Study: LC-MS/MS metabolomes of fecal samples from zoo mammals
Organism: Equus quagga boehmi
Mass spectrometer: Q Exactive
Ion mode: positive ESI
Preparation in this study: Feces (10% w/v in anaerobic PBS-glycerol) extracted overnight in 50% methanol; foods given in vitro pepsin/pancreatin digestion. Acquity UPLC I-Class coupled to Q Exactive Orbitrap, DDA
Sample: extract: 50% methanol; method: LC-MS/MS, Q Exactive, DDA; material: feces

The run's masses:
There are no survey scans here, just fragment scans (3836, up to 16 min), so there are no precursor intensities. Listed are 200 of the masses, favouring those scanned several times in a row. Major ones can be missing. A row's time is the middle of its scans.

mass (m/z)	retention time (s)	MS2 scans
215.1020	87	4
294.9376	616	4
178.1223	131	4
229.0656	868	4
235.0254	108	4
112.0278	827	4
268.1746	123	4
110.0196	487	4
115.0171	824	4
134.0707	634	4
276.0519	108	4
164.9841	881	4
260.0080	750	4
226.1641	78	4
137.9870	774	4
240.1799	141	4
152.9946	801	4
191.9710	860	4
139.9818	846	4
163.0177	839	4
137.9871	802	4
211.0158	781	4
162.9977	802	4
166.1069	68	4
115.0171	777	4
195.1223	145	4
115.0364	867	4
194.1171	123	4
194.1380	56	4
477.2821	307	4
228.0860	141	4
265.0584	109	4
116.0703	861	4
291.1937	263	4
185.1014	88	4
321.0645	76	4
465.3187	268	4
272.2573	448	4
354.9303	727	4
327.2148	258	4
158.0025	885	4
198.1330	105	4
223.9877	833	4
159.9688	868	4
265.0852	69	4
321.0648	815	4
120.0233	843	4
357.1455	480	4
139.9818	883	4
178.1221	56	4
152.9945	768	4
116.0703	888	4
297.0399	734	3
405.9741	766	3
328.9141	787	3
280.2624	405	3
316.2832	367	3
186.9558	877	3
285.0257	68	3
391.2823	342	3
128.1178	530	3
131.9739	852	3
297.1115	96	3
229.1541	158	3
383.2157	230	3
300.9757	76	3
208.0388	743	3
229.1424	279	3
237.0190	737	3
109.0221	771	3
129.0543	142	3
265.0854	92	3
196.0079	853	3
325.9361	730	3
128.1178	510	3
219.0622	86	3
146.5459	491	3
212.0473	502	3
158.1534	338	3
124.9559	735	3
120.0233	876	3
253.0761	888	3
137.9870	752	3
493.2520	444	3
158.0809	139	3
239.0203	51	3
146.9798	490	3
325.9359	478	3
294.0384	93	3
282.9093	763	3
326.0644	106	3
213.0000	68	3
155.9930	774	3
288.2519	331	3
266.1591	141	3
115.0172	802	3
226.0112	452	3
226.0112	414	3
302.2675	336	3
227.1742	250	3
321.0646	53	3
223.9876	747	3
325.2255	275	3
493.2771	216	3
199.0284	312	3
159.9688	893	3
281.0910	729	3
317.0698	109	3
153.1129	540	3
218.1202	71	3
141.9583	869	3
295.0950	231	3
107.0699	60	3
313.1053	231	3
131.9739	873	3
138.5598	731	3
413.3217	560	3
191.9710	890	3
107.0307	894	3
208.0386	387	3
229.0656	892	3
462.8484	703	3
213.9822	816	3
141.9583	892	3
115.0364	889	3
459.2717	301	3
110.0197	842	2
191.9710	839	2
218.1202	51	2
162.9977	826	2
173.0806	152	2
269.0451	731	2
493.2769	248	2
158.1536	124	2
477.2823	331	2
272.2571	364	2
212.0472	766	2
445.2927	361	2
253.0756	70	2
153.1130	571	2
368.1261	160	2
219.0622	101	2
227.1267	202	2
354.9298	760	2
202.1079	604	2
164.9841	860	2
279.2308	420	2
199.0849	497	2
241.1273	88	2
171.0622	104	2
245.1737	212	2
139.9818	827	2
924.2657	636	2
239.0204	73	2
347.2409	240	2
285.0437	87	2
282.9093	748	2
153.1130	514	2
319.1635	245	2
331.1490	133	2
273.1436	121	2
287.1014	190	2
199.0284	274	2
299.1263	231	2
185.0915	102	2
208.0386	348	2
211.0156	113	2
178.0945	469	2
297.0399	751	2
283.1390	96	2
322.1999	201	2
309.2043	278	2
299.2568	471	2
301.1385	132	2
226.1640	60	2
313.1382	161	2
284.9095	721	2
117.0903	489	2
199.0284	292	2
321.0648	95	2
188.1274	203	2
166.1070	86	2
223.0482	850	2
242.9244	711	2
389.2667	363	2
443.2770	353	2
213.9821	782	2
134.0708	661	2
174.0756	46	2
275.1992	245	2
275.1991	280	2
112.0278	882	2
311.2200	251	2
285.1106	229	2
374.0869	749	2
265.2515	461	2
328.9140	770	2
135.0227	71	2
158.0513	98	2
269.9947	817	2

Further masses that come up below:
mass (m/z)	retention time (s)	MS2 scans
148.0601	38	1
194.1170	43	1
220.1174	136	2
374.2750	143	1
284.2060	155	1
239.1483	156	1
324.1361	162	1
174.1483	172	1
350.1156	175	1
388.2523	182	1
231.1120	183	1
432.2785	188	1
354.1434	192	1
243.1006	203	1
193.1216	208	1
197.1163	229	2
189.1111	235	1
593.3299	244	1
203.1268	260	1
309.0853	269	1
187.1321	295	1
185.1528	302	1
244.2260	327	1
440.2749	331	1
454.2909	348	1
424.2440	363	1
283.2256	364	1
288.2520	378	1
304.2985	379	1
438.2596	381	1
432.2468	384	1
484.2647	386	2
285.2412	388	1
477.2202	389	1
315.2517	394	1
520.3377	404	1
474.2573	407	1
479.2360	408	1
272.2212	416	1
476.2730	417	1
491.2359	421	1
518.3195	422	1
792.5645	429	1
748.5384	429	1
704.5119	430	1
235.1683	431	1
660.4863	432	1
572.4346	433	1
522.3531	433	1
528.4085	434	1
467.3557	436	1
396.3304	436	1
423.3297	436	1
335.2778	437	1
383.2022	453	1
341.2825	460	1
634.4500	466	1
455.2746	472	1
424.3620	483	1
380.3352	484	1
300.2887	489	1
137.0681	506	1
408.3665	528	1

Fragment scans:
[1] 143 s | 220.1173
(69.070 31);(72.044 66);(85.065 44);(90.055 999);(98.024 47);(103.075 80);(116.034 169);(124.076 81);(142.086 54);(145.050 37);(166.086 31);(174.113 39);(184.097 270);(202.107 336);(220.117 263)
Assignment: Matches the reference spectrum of pantothenic acid. Formula C9H17NO5, ion [M+H]+, structure CC(C)(CO)C(O)C(=O)NCCC(=O)O.
Assigned peaks: 69.070 = C5H9+ (C4H9NO5 lost) | 72.044 = C3H6NO+ (C6H12O4 lost) | 85.065 = C5H9O+ (C4H9NO4 lost) | 90.055 = C3H8NO2+ (C6H10O3 lost) | 98.024 = C4H4NO2+ | 103.075 = C5H11O2+ (piece *C(O)C(C)(C)CO) | 116.034 = C4H6NO3+ (piece *C(=O)NCCC(=O)O) | 124.076 = C7H10NO+ | 142.086 = C7H12NO2+ (C2H6O3 lost) | 166.086 = C9H12NO2+ (3 H2O lost) | 174.113 = C8H16NO3+ (CH2O2 lost) | 184.097 = C9H14NO3+ (2 H2O lost) | 202.107 = C9H16NO4+ (H2O lost) | 220.117 = precursor

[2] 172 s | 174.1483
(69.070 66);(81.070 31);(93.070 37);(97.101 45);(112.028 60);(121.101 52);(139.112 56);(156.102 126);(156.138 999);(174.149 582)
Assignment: [M+H]+ of C9H19NO2; best candidate, uncertain: 9-aminononanoic acid, NCCCCCCCCC(=O)O.
Assigned peaks: 69.070 = C5H9+ (C4H11NO2 lost) | 97.101 = C7H13+ (C2H7NO2 lost) | 121.101 = C9H13+ (2 H2O + NH3 lost) | 139.112 = C9H15O+ (H2O + NH3 lost) | 156.138 = C9H18NO+ (H2O lost) | 174.149 = precursor
Possible structures for C9H19NO2 [M+H]+ (probability): 9-aminononanoic acid, NCCCCCCCCC(=O)O: 68% | something else: 32%

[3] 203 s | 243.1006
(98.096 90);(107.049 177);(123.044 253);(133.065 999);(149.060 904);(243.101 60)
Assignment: Level 3: C15H14O3 | [M+H]+ | Equol or isomer | c1(C2COc3cc(O)ccc3C2)ccc(O)cc1.
Assigned peaks: 107.049 = C7H7O+ (C8H8O2 lost) | 123.044 = C7H7O2+ (C8H8O lost) | 133.065 = C9H9O+ (C6H6O2 lost) | 149.060 = C9H9O2+ (C6H6O lost) | 243.101 = precursor

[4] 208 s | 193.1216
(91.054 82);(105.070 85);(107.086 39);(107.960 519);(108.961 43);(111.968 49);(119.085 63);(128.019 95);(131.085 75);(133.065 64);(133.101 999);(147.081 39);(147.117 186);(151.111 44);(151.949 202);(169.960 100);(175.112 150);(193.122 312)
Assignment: [M+H-H2O]+ of C12H18O3; best candidate, uncertain: Jasmonic acid, CCC=CCC1C(=O)CCC1CC(=O)O.
Assigned peaks: 91.054 = C7H7+ (C5H10O2 lost) | 105.070 = C8H9+ (C4H8O2 lost) | 119.085 = C9H11+ (C3H6O2 lost) | 131.085 = C10H11+ (C2H6O2 lost) | 133.065 = C9H9O+ (C3H8O lost) | 133.101 = C10H13+ (C2H4O2 lost) | 147.117 = C11H15+ (CH2O2 lost) | 151.111 = C10H15O+ (C2H2O lost) | 175.112 = C12H15O+ (H2O lost) | 193.122 = precursor
Possible structures (probability): Jasmonic acid, CCC=CCC1C(=O)CCC1CC(=O)O as [M+H-H2O]+: 59% | 3a,4,5,5a,6,7,8,9b-octahydro-3H-benzo[g][1]benzofuran-2-one, O=C1CC2CCC3CCCC=C3C2O1 as [M+H]+: 4% | C=C1CC2CCCC3CC(=O)OC23C1 as [M+H]+: 4% | something else: 33%

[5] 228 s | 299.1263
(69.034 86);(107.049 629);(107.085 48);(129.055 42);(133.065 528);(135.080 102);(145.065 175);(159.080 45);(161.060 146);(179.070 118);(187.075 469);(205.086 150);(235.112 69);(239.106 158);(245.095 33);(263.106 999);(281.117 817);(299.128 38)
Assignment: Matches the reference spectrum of Enterolactone. Formula C18H18O4, ion [M+H]+, structure O=C1OCC(Cc2cccc(O)c2)C1Cc1cccc(O)c1.
Assigned peaks: 107.049 = C7H7O+ (piece *Cc1cccc(O)c1) | 133.065 = C9H9O+ (C9H10O3 lost) | 145.065 = C10H9O+ (C8H10O3 lost) | 159.080 = C11H11O+ (C7H8O3 lost) | 161.060 = C10H9O2+ (C8H10O2 lost) | 179.070 = C10H11O3+ (C8H8O lost) | 187.075 = C12H11O2+ (C6H8O2 lost) | 205.086 = C12H13O3+ (C6H6O lost) | 235.112 = C17H15O+ (CH2O2 + H2O lost) | 239.106 = C16H15O2+ (C2H4O2 lost) | 263.106 = C18H15O2+ (2 H2O lost) | 281.117 = C18H17O3+ (H2O lost) | 299.128 = precursor

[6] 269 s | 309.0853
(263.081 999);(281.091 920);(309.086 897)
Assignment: [M+H]+ of C17H12N2O4; best candidate, uncertain: Flazin, O=C(O)c1cc2c([nH]c3ccccc32)c(-c2ccc(CO)o2)n1. Class: Harmala alkaloids.
Assigned peaks: 263.081 = C16H11N2O2+ (CH2O2 lost) | 281.091 = C16H13N2O3+ (CO lost) | 309.086 = precursor
Possible structures for C17H12N2O4 [M+H]+ (probability): Flazin, O=C(O)c1cc2c([nH]c3ccccc32)c(-c2ccc(CO)o2)n1: 69% | something else: 31%

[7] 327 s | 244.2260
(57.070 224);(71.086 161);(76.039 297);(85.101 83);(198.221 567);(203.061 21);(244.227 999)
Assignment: C14H29NO2, [M+H]+, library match (level 2). SMILES C(CCCCC)CCCCCCNCC(=O)O Chain, branch and double-bond positions are not determined.
Assigned peaks: 57.070 = C4H9+ (C10H21NO2 lost) | 71.086 = C5H11+ (C9H19NO2 lost) | 76.039 = C2H6NO2+ (C12H24 lost) | 85.101 = C6H13+ (C8H17NO2 lost) | 198.221 = C13H28N+ (CH2O2 lost) | 244.227 = precursor

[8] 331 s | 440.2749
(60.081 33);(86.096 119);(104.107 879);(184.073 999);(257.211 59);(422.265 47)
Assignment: LPC 12:0, C20H42NO7P, [M+H]+; lysophosphatidylcholine by its class-specific fragments.
Assigned peaks: 86.096 = C5H12N+ | 104.107 = C5H14NO+ | 184.073 = C5H15NO4P+ | 257.211 = C15H29O3+ (C5H14NO4P lost) | 422.265 = C20H41NO6P+ (H2O lost)

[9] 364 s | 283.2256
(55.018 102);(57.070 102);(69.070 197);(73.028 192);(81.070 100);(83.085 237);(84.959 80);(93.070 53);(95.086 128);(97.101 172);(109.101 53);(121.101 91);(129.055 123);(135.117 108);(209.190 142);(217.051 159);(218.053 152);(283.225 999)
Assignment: Tentatively the lipid MG 14:1 (C17H32O4, [M+H-H2O]+).
Assigned peaks: 55.018 = C3H3O+ | 57.070 = C4H9+ | 69.070 = C5H9+ | 73.028 = C3H5O2+ | 81.070 = C6H9+ | 83.085 = C6H11+ | 93.070 = C7H9+ (C10H22O3 lost) | 95.086 = C7H11+ (C10H20O3 lost) | 97.101 = C7H13+ (C10H18O3 lost) | 109.101 = C8H13+ (C9H18O3 lost) | 121.101 = C9H13+ (C8H18O3 lost) | 129.055 = C6H9O3+ (C11H22 lost) | 135.117 = C10H15+ (C7H16O3 lost) | 209.190 = C14H25O+ (C3H6O2 lost) | 283.225 = precursor

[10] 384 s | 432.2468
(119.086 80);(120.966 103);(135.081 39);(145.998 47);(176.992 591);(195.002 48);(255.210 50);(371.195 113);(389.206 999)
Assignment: Probably LPE O-14:1, C19H40NO6P, as [M+Na]+.
Assigned peaks: 119.086 = C9H11+ | 145.998 = C2H6NNaO3P+ | 176.992 = C3H7NaO5P+ | 195.002 = C3H9NaO6P+ | 371.195 = C17H33NaO5P+ (C2H7NO lost) | 389.206 = C17H35NaO6P+ (C2H5N lost)

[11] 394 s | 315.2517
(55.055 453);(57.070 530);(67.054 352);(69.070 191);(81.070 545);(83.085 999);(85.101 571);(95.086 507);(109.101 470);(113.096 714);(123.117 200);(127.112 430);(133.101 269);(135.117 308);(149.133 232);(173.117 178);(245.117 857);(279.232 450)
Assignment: Tentatively the lipid FA 18:1;O2 (C18H34O4, [M+H]+).
Assigned peaks: 55.055 = C4H7+ | 57.070 = C4H9+ | 67.054 = C5H7+ | 69.070 = C5H9+ | 81.070 = C6H9+ | 83.085 = C6H11+ | 85.101 = C6H13+ | 95.086 = C7H11+ | 109.101 = C8H13+ | 113.096 = C7H13O+ | 123.117 = C9H15+ (C9H20O4 lost) | 127.112 = C8H15O+ (C10H20O3 lost) | 133.101 = C10H13+ | 135.117 = C10H15+ | 149.133 = C11H17+ | 173.117 = C9H17O3+ (C9H18O lost) | 279.232 = C18H31O2+ (2 H2O lost)

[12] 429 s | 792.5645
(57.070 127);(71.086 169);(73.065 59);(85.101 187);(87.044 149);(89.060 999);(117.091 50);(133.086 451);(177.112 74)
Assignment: Likely CCCCCCCCCCOCCOCCOCCOCCOCCOCCOCCOCCOCCOCCOCCOCCOCCOCCO or a close isomer (C38H78O15, [M+NH4]+). Class: Organooxygen compounds.
Assigned peaks: 57.070 = C4H9+ | 71.086 = C5H11+ | 73.065 = C4H9O+ | 85.101 = C6H13+ | 87.044 = C4H7O2+ | 89.060 = C4H9O2+ | 117.091 = C6H13O2+ | 133.086 = C6H13O3+ | 177.112 = C8H17O4+

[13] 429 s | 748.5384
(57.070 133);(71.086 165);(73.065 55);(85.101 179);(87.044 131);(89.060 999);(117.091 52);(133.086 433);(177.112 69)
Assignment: [M+NH4]+ of C36H74O14; a weak lead is CCCCCCCCCCOCCOCCOCCOCCOCCOCCOCCOCCOCCOCCOCCOCCOCCO or something close to it.
Assigned peaks: 57.070 = C4H9+ | 71.086 = C5H11+ | 73.065 = C4H9O+ | 85.101 = C6H13+ | 87.044 = C4H7O2+ | 89.060 = C4H9O2+ | 117.091 = C6H13O2+ | 133.086 = C6H13O3+ | 177.112 = C8H17O4+

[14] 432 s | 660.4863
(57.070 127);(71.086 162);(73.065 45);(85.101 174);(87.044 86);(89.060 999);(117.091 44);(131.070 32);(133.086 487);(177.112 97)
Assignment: [M+NH4]+ of C32H66O12; a weak lead is CCCCCCCCCCOCCOCCOCCOCCOCCOCCOCCOCCOCCOCCOCCO or something close to it.
Assigned peaks: 57.070 = C4H9+ | 71.086 = C5H11+ | 73.065 = C4H9O+ | 85.101 = C6H13+ | 87.044 = C4H7O2+ | 89.060 = C4H9O2+ | 117.091 = C6H13O2+ | 133.086 = C6H13O3+ | 177.112 = C8H17O4+

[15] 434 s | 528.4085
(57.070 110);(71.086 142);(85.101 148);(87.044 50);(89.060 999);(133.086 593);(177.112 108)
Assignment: Likely CCCCCCCCCCOCCOCCOCCOCCOCCOCCOCCOCCO or a close isomer (C26H54O9, [M+NH4]+).
Assigned peaks: 57.070 = C4H9+ | 71.086 = C5H11+ | 85.101 = C6H13+ | 87.044 = C4H7O2+ | 89.060 = C4H9O2+ | 133.086 = C6H13O3+ | 177.112 = C8H17O4+

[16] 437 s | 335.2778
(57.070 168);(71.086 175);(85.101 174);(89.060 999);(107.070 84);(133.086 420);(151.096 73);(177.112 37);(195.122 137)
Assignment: [M+H]+ of C18H38O5; a weak lead is 2-[2-[2-(2-decoxyethoxy)ethoxy]ethoxy]ethanol, CCCCCCCCCCOCCOCCOCCOCCO or something close to it. Class: Organooxygen compounds.
Assigned peaks: 57.070 = C4H9+ | 71.086 = C5H11+ | 85.101 = C6H13+ | 107.070 = C4H11O3+ | 151.096 = C6H15O4+ (C12H24O lost) | 195.122 = C8H19O5+ (C10H20 lost)

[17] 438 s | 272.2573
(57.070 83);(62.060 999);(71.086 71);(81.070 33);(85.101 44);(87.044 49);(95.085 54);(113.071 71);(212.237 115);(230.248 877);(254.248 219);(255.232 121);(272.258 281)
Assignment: Lipid: NAE 14:0 (C16H33NO2, [M+H]+).
Assigned peaks: 57.070 = C4H9+ | 62.060 = C2H8NO+ | 71.086 = C5H11+ | 85.101 = C6H13+ (C10H21NO2 lost) | 87.044 = C4H7O2+ (C12H27N lost) | 95.085 = C7H11+ | 212.237 = C14H30N+ (C2H4O2 lost) | 230.248 = C14H32NO+ (C2H2O lost) | 254.248 = C16H32NO+ (H2O lost) | 255.232 = C16H31O2+ (NH3 lost) | 272.258 = precursor

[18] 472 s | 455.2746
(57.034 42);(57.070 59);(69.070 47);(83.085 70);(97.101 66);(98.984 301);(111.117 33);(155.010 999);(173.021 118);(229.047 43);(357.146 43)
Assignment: Tentatively the lipid LPG O-15:1 (C21H43O8P, [M+H]+).
Assigned peaks: 57.034 = C3H5O+ | 57.070 = C4H9+ | 69.070 = C5H9+ | 83.085 = C6H11+ | 97.101 = C7H13+ | 98.984 = H4O4P+ | 155.010 = C3H8O5P+ | 173.021 = C3H10O6P+ | 229.047 = C6H14O7P+

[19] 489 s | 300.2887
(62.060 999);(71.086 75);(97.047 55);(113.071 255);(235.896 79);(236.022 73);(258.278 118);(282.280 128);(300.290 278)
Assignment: Lipid: NAE 16:0 (C18H37NO2, [M+H]+).
Assigned peaks: 62.060 = C2H8NO+ | 71.086 = C5H11+ | 258.278 = C16H36NO+ (C2H2O lost) | 282.280 = C18H36NO+ (H2O lost) | 300.290 = precursor

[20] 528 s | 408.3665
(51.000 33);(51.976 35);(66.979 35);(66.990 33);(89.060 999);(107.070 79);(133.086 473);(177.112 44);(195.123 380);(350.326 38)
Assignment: [M+NH4]+ of C22H46O5; a weak lead is 2-[2-[2-(2-tetradecoxyethoxy)ethoxy]ethoxy]ethanol, CCCCCCCCCCCCCCOCCOCCOCCOCCO or something close to it.
Assigned peaks: 107.070 = C4H11O3+ | 195.123 = C8H19O5+

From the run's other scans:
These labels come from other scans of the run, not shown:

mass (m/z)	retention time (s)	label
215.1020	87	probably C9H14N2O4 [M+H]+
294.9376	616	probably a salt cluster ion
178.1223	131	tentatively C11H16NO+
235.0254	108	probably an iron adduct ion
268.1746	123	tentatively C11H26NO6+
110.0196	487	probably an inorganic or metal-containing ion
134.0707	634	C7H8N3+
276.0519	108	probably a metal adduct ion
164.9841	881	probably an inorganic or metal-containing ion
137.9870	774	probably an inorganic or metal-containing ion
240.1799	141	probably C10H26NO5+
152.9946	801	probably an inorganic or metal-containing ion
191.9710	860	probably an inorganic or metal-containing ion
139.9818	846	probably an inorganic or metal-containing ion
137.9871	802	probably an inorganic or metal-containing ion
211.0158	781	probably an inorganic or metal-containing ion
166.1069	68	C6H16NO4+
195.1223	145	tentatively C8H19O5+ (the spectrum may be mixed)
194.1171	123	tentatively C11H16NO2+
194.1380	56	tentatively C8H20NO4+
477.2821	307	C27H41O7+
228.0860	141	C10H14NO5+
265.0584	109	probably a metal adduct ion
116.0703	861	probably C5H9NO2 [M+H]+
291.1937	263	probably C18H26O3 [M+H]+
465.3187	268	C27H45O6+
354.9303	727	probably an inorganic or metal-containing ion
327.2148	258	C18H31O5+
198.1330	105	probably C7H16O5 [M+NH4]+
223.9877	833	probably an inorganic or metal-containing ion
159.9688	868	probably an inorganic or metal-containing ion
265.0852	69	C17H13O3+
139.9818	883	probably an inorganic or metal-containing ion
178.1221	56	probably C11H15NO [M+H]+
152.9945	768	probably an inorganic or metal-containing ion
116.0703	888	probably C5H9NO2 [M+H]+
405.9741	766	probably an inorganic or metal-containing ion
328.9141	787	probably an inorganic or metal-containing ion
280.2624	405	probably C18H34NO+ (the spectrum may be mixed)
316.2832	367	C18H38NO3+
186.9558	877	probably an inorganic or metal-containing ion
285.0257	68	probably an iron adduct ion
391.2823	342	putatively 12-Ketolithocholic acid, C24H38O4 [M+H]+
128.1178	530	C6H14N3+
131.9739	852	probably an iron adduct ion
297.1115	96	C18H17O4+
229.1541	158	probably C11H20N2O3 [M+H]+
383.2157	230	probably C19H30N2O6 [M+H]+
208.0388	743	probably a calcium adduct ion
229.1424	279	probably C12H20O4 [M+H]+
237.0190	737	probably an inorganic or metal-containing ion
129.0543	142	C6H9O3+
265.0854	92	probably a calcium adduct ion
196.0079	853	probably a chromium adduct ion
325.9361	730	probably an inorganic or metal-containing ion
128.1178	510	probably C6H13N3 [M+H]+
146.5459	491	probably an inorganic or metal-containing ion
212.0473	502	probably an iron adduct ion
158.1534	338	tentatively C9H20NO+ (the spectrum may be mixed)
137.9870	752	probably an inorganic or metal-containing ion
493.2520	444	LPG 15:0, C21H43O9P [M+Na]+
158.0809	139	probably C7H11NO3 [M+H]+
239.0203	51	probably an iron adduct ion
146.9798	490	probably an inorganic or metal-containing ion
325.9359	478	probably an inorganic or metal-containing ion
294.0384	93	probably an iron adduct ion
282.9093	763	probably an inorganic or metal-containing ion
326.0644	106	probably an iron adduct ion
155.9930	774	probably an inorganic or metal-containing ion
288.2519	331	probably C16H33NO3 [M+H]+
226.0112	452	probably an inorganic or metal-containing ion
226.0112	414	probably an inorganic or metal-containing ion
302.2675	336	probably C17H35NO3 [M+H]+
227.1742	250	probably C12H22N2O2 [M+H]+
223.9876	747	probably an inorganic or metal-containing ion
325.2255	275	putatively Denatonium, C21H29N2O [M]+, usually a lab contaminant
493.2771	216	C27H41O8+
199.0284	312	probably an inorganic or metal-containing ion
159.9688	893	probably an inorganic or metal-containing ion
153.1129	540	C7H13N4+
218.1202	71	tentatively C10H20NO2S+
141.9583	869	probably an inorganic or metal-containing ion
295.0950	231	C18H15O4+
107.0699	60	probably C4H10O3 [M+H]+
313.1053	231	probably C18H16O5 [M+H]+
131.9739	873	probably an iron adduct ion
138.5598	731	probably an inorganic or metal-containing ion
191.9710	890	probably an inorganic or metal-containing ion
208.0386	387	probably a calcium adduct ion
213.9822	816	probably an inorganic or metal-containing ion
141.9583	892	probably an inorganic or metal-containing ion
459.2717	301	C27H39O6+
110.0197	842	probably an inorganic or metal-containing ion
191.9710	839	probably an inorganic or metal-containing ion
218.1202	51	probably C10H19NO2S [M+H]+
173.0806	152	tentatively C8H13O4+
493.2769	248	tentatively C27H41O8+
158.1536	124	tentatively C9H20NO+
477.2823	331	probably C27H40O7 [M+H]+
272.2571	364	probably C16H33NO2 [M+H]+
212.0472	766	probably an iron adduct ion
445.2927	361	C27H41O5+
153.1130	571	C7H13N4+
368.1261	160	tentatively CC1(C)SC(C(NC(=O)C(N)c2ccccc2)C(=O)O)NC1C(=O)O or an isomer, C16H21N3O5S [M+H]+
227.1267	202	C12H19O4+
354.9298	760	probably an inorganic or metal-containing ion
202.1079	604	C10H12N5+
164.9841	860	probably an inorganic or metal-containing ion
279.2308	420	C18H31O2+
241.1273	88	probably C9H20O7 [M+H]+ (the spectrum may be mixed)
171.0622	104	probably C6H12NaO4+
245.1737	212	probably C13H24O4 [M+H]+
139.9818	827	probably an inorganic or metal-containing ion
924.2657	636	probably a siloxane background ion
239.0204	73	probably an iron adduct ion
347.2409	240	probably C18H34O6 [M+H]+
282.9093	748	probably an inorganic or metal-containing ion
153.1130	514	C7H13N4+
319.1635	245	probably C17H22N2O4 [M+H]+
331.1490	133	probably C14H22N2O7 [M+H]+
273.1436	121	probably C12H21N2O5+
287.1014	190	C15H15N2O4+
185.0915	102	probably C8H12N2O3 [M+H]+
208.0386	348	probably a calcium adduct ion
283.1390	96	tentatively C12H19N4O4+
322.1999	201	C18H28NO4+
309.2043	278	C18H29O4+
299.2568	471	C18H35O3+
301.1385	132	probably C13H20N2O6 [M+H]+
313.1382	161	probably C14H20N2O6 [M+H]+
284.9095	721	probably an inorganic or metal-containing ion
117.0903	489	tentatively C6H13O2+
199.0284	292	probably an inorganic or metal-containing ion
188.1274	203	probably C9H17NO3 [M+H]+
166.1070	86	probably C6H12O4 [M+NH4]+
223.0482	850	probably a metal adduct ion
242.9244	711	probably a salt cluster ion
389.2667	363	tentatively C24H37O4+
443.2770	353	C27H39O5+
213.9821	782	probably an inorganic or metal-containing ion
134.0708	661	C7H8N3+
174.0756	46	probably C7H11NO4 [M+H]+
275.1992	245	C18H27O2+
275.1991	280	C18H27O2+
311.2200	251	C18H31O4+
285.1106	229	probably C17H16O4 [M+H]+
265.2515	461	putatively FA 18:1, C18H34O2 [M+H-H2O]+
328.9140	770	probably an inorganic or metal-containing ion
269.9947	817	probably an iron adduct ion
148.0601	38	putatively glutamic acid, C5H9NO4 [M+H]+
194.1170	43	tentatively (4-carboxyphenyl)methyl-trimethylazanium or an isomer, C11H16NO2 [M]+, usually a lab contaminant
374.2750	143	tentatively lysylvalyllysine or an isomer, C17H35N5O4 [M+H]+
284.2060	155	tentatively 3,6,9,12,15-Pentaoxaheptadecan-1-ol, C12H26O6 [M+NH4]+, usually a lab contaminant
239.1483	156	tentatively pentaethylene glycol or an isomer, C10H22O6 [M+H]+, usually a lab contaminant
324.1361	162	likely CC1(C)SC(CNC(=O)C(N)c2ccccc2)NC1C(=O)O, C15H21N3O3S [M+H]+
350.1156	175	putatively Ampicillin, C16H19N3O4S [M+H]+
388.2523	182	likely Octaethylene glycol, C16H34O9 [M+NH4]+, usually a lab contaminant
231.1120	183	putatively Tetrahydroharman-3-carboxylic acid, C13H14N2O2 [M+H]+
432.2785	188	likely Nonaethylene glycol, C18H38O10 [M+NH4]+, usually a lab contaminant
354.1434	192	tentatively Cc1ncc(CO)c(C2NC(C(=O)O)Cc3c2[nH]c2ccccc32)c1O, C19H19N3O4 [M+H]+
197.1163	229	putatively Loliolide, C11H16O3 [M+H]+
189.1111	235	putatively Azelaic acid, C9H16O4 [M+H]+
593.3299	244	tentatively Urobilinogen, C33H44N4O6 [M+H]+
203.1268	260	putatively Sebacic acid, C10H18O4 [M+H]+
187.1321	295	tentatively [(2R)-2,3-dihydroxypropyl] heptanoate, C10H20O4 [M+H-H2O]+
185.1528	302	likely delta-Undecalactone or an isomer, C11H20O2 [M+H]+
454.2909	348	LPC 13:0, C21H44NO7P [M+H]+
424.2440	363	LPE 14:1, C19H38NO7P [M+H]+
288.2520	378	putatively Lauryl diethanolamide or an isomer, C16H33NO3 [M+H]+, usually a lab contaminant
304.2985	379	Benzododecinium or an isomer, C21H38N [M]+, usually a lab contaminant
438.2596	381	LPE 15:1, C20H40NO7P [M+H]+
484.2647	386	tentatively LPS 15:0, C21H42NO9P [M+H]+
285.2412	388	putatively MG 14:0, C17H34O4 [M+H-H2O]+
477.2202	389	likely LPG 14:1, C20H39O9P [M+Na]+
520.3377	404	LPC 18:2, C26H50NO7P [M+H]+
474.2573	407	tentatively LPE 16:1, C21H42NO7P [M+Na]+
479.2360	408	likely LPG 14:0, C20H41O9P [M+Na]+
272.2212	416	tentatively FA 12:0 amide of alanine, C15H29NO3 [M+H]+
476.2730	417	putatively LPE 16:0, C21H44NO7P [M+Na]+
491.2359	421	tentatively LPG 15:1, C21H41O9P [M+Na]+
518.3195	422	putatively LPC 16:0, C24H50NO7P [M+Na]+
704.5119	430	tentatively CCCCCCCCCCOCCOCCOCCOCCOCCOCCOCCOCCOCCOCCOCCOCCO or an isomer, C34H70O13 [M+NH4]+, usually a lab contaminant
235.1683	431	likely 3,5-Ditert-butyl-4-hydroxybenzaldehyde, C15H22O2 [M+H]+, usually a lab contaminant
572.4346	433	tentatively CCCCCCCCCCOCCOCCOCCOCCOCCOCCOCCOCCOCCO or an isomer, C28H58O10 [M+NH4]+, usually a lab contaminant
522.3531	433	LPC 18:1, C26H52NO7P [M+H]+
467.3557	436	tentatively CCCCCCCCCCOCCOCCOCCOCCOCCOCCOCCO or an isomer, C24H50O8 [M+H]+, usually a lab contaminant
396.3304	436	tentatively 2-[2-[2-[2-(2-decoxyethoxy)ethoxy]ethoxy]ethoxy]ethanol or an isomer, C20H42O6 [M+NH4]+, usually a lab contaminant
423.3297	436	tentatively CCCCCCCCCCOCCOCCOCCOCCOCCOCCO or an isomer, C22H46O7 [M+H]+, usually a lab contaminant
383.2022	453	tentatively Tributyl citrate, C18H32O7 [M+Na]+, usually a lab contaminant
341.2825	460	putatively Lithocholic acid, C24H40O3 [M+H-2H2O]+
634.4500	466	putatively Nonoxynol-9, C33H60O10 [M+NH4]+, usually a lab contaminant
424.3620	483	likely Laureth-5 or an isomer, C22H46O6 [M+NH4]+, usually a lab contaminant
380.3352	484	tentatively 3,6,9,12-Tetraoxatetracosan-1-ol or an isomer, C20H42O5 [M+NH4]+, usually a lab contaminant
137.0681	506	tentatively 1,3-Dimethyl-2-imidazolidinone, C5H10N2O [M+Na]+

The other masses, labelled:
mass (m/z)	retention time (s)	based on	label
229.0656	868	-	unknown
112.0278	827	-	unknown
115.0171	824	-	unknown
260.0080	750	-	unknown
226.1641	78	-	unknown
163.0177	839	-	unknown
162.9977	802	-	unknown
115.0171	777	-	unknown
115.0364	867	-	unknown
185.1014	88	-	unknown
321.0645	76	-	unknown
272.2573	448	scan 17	NAE 14:0, C16H33NO2 [M+H]+
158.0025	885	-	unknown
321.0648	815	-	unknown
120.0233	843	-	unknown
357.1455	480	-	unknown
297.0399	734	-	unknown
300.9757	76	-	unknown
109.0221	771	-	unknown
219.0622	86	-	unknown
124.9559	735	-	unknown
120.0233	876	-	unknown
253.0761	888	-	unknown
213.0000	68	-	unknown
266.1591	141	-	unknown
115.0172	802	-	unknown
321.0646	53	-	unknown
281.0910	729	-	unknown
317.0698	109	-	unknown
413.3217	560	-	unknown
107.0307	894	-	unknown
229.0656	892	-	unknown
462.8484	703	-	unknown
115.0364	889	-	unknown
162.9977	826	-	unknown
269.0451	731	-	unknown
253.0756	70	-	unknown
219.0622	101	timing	probably [M+K]+ of the molecule that gives 198.1330 (C7H16O5)
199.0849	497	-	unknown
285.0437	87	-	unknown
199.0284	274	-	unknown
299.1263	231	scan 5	putatively Enterolactone, C18H18O4 [M+H]+
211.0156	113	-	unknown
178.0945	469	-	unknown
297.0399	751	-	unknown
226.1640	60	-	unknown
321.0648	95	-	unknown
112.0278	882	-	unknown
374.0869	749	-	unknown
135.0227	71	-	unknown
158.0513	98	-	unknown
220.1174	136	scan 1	putatively pantothenic acid, C9H17NO5 [M+H]+
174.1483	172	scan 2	tentatively 9-aminononanoic acid, C9H19NO2 [M+H]+
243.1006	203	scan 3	tentatively Equol or an isomer, C15H14O3 [M+H]+
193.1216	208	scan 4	tentatively Jasmonic acid, C12H18O3 [M+H-H2O]+
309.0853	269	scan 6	tentatively Flazin, C17H12N2O4 [M+H]+
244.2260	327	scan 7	putatively CCCCCCCCCCCCNCC(=O)O or an isomer, C14H29NO2 [M+H]+, usually a lab contaminant
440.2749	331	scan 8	LPC 12:0, C20H42NO7P [M+H]+
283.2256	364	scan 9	tentatively MG 14:1, C17H32O4 [M+H-H2O]+
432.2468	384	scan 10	likely LPE O-14:1, C19H40NO6P [M+Na]+
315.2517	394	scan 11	tentatively FA 18:1;O2, C18H34O4 [M+H]+
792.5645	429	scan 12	likely CCCCCCCCCCOCCOCCOCCOCCOCCOCCOCCOCCOCCOCCOCCOCCOCCOCCO or an isomer, C38H78O15 [M+NH4]+, usually a lab contaminant
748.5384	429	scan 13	tentatively CCCCCCCCCCOCCOCCOCCOCCOCCOCCOCCOCCOCCOCCOCCOCCOCCO or an isomer, C36H74O14 [M+NH4]+, usually a lab contaminant
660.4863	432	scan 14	tentatively CCCCCCCCCCOCCOCCOCCOCCOCCOCCOCCOCCOCCOCCOCCO or an isomer, C32H66O12 [M+NH4]+, usually a lab contaminant
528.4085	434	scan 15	likely CCCCCCCCCCOCCOCCOCCOCCOCCOCCOCCOCCO or an isomer, C26H54O9 [M+NH4]+, usually a lab contaminant
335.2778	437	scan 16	tentatively 2-[2-[2-(2-decoxyethoxy)ethoxy]ethoxy]ethanol or an isomer, C18H38O5 [M+H]+, usually a lab contaminant
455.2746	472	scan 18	tentatively LPG O-15:1, C21H43O8P [M+H]+
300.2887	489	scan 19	NAE 16:0, C18H37NO2 [M+H]+
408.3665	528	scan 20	tentatively 2-[2-[2-(2-tetradecoxyethoxy)ethoxy]ethoxy]ethanol or an isomer, C22H46O5 [M+NH4]+, usually a lab contaminant

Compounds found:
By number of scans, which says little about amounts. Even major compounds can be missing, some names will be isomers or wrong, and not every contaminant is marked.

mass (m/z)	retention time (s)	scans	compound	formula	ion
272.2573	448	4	NAE 14:0	C16H33NO2	[M+H]+
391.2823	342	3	putatively 12-Ketolithocholic acid	C24H38O4	[M+H]+
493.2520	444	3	LPG 15:0	C21H43O9P	[M+Na]+
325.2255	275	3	putatively Denatonium, usually a lab contaminant	C21H29N2O	[M]+
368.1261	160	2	tentatively CC1(C)SC(C(NC(=O)C(N)c2ccccc2)C(=O)O)NC1C(=O)O or an isomer	C16H21N3O5S	[M+H]+
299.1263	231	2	putatively Enterolactone	C18H18O4	[M+H]+
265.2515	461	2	putatively FA 18:1	C18H34O2	[M+H-H2O]+
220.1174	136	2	putatively pantothenic acid	C9H17NO5	[M+H]+
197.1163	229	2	putatively Loliolide	C11H16O3	[M+H]+
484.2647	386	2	tentatively LPS 15:0	C21H42NO9P	[M+H]+
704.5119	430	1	tentatively CCCCCCCCCCOCCOCCOCCOCCOCCOCCOCCOCCOCCOCCOCCOCCO or an isomer, usually a lab contaminant	C34H70O13	[M+NH4]+
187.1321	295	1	tentatively [(2R)-2,3-dihydroxypropyl] heptanoate	C10H20O4	[M+H-H2O]+
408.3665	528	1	tentatively 2-[2-[2-(2-tetradecoxyethoxy)ethoxy]ethoxy]ethanol or an isomer, usually a lab contaminant	C22H46O5	[M+NH4]+
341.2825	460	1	putatively Lithocholic acid	C24H40O3	[M+H-2H2O]+
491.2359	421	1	tentatively LPG 15:1	C21H41O9P	[M+Na]+
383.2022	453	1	tentatively Tributyl citrate, usually a lab contaminant	C18H32O7	[M+Na]+
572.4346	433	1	tentatively CCCCCCCCCCOCCOCCOCCOCCOCCOCCOCCOCCOCCO or an isomer, usually a lab contaminant	C28H58O10	[M+NH4]+
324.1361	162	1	likely CC1(C)SC(CNC(=O)C(N)c2ccccc2)NC1C(=O)O	C15H21N3O3S	[M+H]+
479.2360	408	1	likely LPG 14:0	C20H41O9P	[M+Na]+
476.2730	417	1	putatively LPE 16:0	C21H44NO7P	[M+Na]+
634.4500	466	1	putatively Nonoxynol-9, usually a lab contaminant	C33H60O10	[M+NH4]+
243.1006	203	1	tentatively Equol or an isomer	C15H14O3	[M+H]+
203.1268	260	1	putatively Sebacic acid	C10H18O4	[M+H]+
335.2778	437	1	tentatively 2-[2-[2-(2-decoxyethoxy)ethoxy]ethoxy]ethanol or an isomer, usually a lab contaminant	C18H38O5	[M+H]+
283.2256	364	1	tentatively MG 14:1	C17H32O4	[M+H-H2O]+
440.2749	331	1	LPC 12:0	C20H42NO7P	[M+H]+
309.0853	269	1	tentatively Flazin	C17H12N2O4	[M+H]+
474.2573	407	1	tentatively LPE 16:1	C21H42NO7P	[M+Na]+
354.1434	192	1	tentatively Cc1ncc(CO)c(C2NC(C(=O)O)Cc3c2[nH]c2ccccc32)c1O	C19H19N3O4	[M+H]+
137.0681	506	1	tentatively 1,3-Dimethyl-2-imidazolidinone	C5H10N2O	[M+Na]+
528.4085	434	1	likely CCCCCCCCCCOCCOCCOCCOCCOCCOCCOCCOCCO or an isomer, usually a lab contaminant	C26H54O9	[M+NH4]+
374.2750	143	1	tentatively lysylvalyllysine or an isomer	C17H35N5O4	[M+H]+
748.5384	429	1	tentatively CCCCCCCCCCOCCOCCOCCOCCOCCOCCOCCOCCOCCOCCOCCOCCOCCO or an isomer, usually a lab contaminant	C36H74O14	[M+NH4]+
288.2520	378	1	putatively Lauryl diethanolamide or an isomer, usually a lab contaminant	C16H33NO3	[M+H]+
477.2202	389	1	likely LPG 14:1	C20H39O9P	[M+Na]+
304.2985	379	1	Benzododecinium or an isomer, usually a lab contaminant	C21H38N	[M]+
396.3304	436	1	tentatively 2-[2-[2-[2-(2-decoxyethoxy)ethoxy]ethoxy]ethoxy]ethanol or an isomer, usually a lab contaminant	C20H42O6	[M+NH4]+
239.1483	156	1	tentatively pentaethylene glycol or an isomer, usually a lab contaminant	C10H22O6	[M+H]+
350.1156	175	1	putatively Ampicillin	C16H19N3O4S	[M+H]+
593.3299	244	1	tentatively Urobilinogen	C33H44N4O6	[M+H]+
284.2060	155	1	tentatively 3,6,9,12,15-Pentaoxaheptadecan-1-ol, usually a lab contaminant	C12H26O6	[M+NH4]+
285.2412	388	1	putatively MG 14:0	C17H34O4	[M+H-H2O]+
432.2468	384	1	likely LPE O-14:1	C19H40NO6P	[M+Na]+
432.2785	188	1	likely Nonaethylene glycol, usually a lab contaminant	C18H38O10	[M+NH4]+
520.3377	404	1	LPC 18:2	C26H50NO7P	[M+H]+
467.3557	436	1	tentatively CCCCCCCCCCOCCOCCOCCOCCOCCOCCOCCO or an isomer, usually a lab contaminant	C24H50O8	[M+H]+
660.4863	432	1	tentatively CCCCCCCCCCOCCOCCOCCOCCOCCOCCOCCOCCOCCOCCOCCO or an isomer, usually a lab contaminant	C32H66O12	[M+NH4]+
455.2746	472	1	tentatively LPG O-15:1	C21H43O8P	[M+H]+
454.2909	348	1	LPC 13:0	C21H44NO7P	[M+H]+
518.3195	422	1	putatively LPC 16:0	C24H50NO7P	[M+Na]+
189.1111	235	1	putatively Azelaic acid	C9H16O4	[M+H]+
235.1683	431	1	likely 3,5-Ditert-butyl-4-hydroxybenzaldehyde, usually a lab contaminant	C15H22O2	[M+H]+
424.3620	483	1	likely Laureth-5 or an isomer, usually a lab contaminant	C22H46O6	[M+NH4]+
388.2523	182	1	likely Octaethylene glycol, usually a lab contaminant	C16H34O9	[M+NH4]+
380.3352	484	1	tentatively 3,6,9,12-Tetraoxatetracosan-1-ol or an isomer, usually a lab contaminant	C20H42O5	[M+NH4]+
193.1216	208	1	tentatively Jasmonic acid	C12H18O3	[M+H-H2O]+
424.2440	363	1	LPE 14:1	C19H38NO7P	[M+H]+
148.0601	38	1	putatively glutamic acid	C5H9NO4	[M+H]+
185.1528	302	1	likely delta-Undecalactone or an isomer	C11H20O2	[M+H]+
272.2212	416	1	tentatively FA 12:0 amide of alanine	C15H29NO3	[M+H]+
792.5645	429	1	likely CCCCCCCCCCOCCOCCOCCOCCOCCOCCOCCOCCOCCOCCOCCOCCOCCOCCO or an isomer, usually a lab contaminant	C38H78O15	[M+NH4]+
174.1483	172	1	tentatively 9-aminononanoic acid	C9H19NO2	[M+H]+
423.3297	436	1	tentatively CCCCCCCCCCOCCOCCOCCOCCOCCOCCO or an isomer, usually a lab contaminant	C22H46O7	[M+H]+
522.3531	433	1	LPC 18:1	C26H52NO7P	[M+H]+
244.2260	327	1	putatively CCCCCCCCCCCCNCC(=O)O or an isomer, usually a lab contaminant	C14H29NO2	[M+H]+
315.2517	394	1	tentatively FA 18:1;O2	C18H34O4	[M+H]+
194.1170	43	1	tentatively (4-carboxyphenyl)methyl-trimethylazanium or an isomer, usually a lab contaminant	C11H16NO2	[M]+
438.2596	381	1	LPE 15:1	C20H40NO7P	[M+H]+
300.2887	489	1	NAE 16:0	C18H37NO2	[M+H]+
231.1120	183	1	putatively Tetrahydroharman-3-carboxylic acid	C13H14N2O2	[M+H]+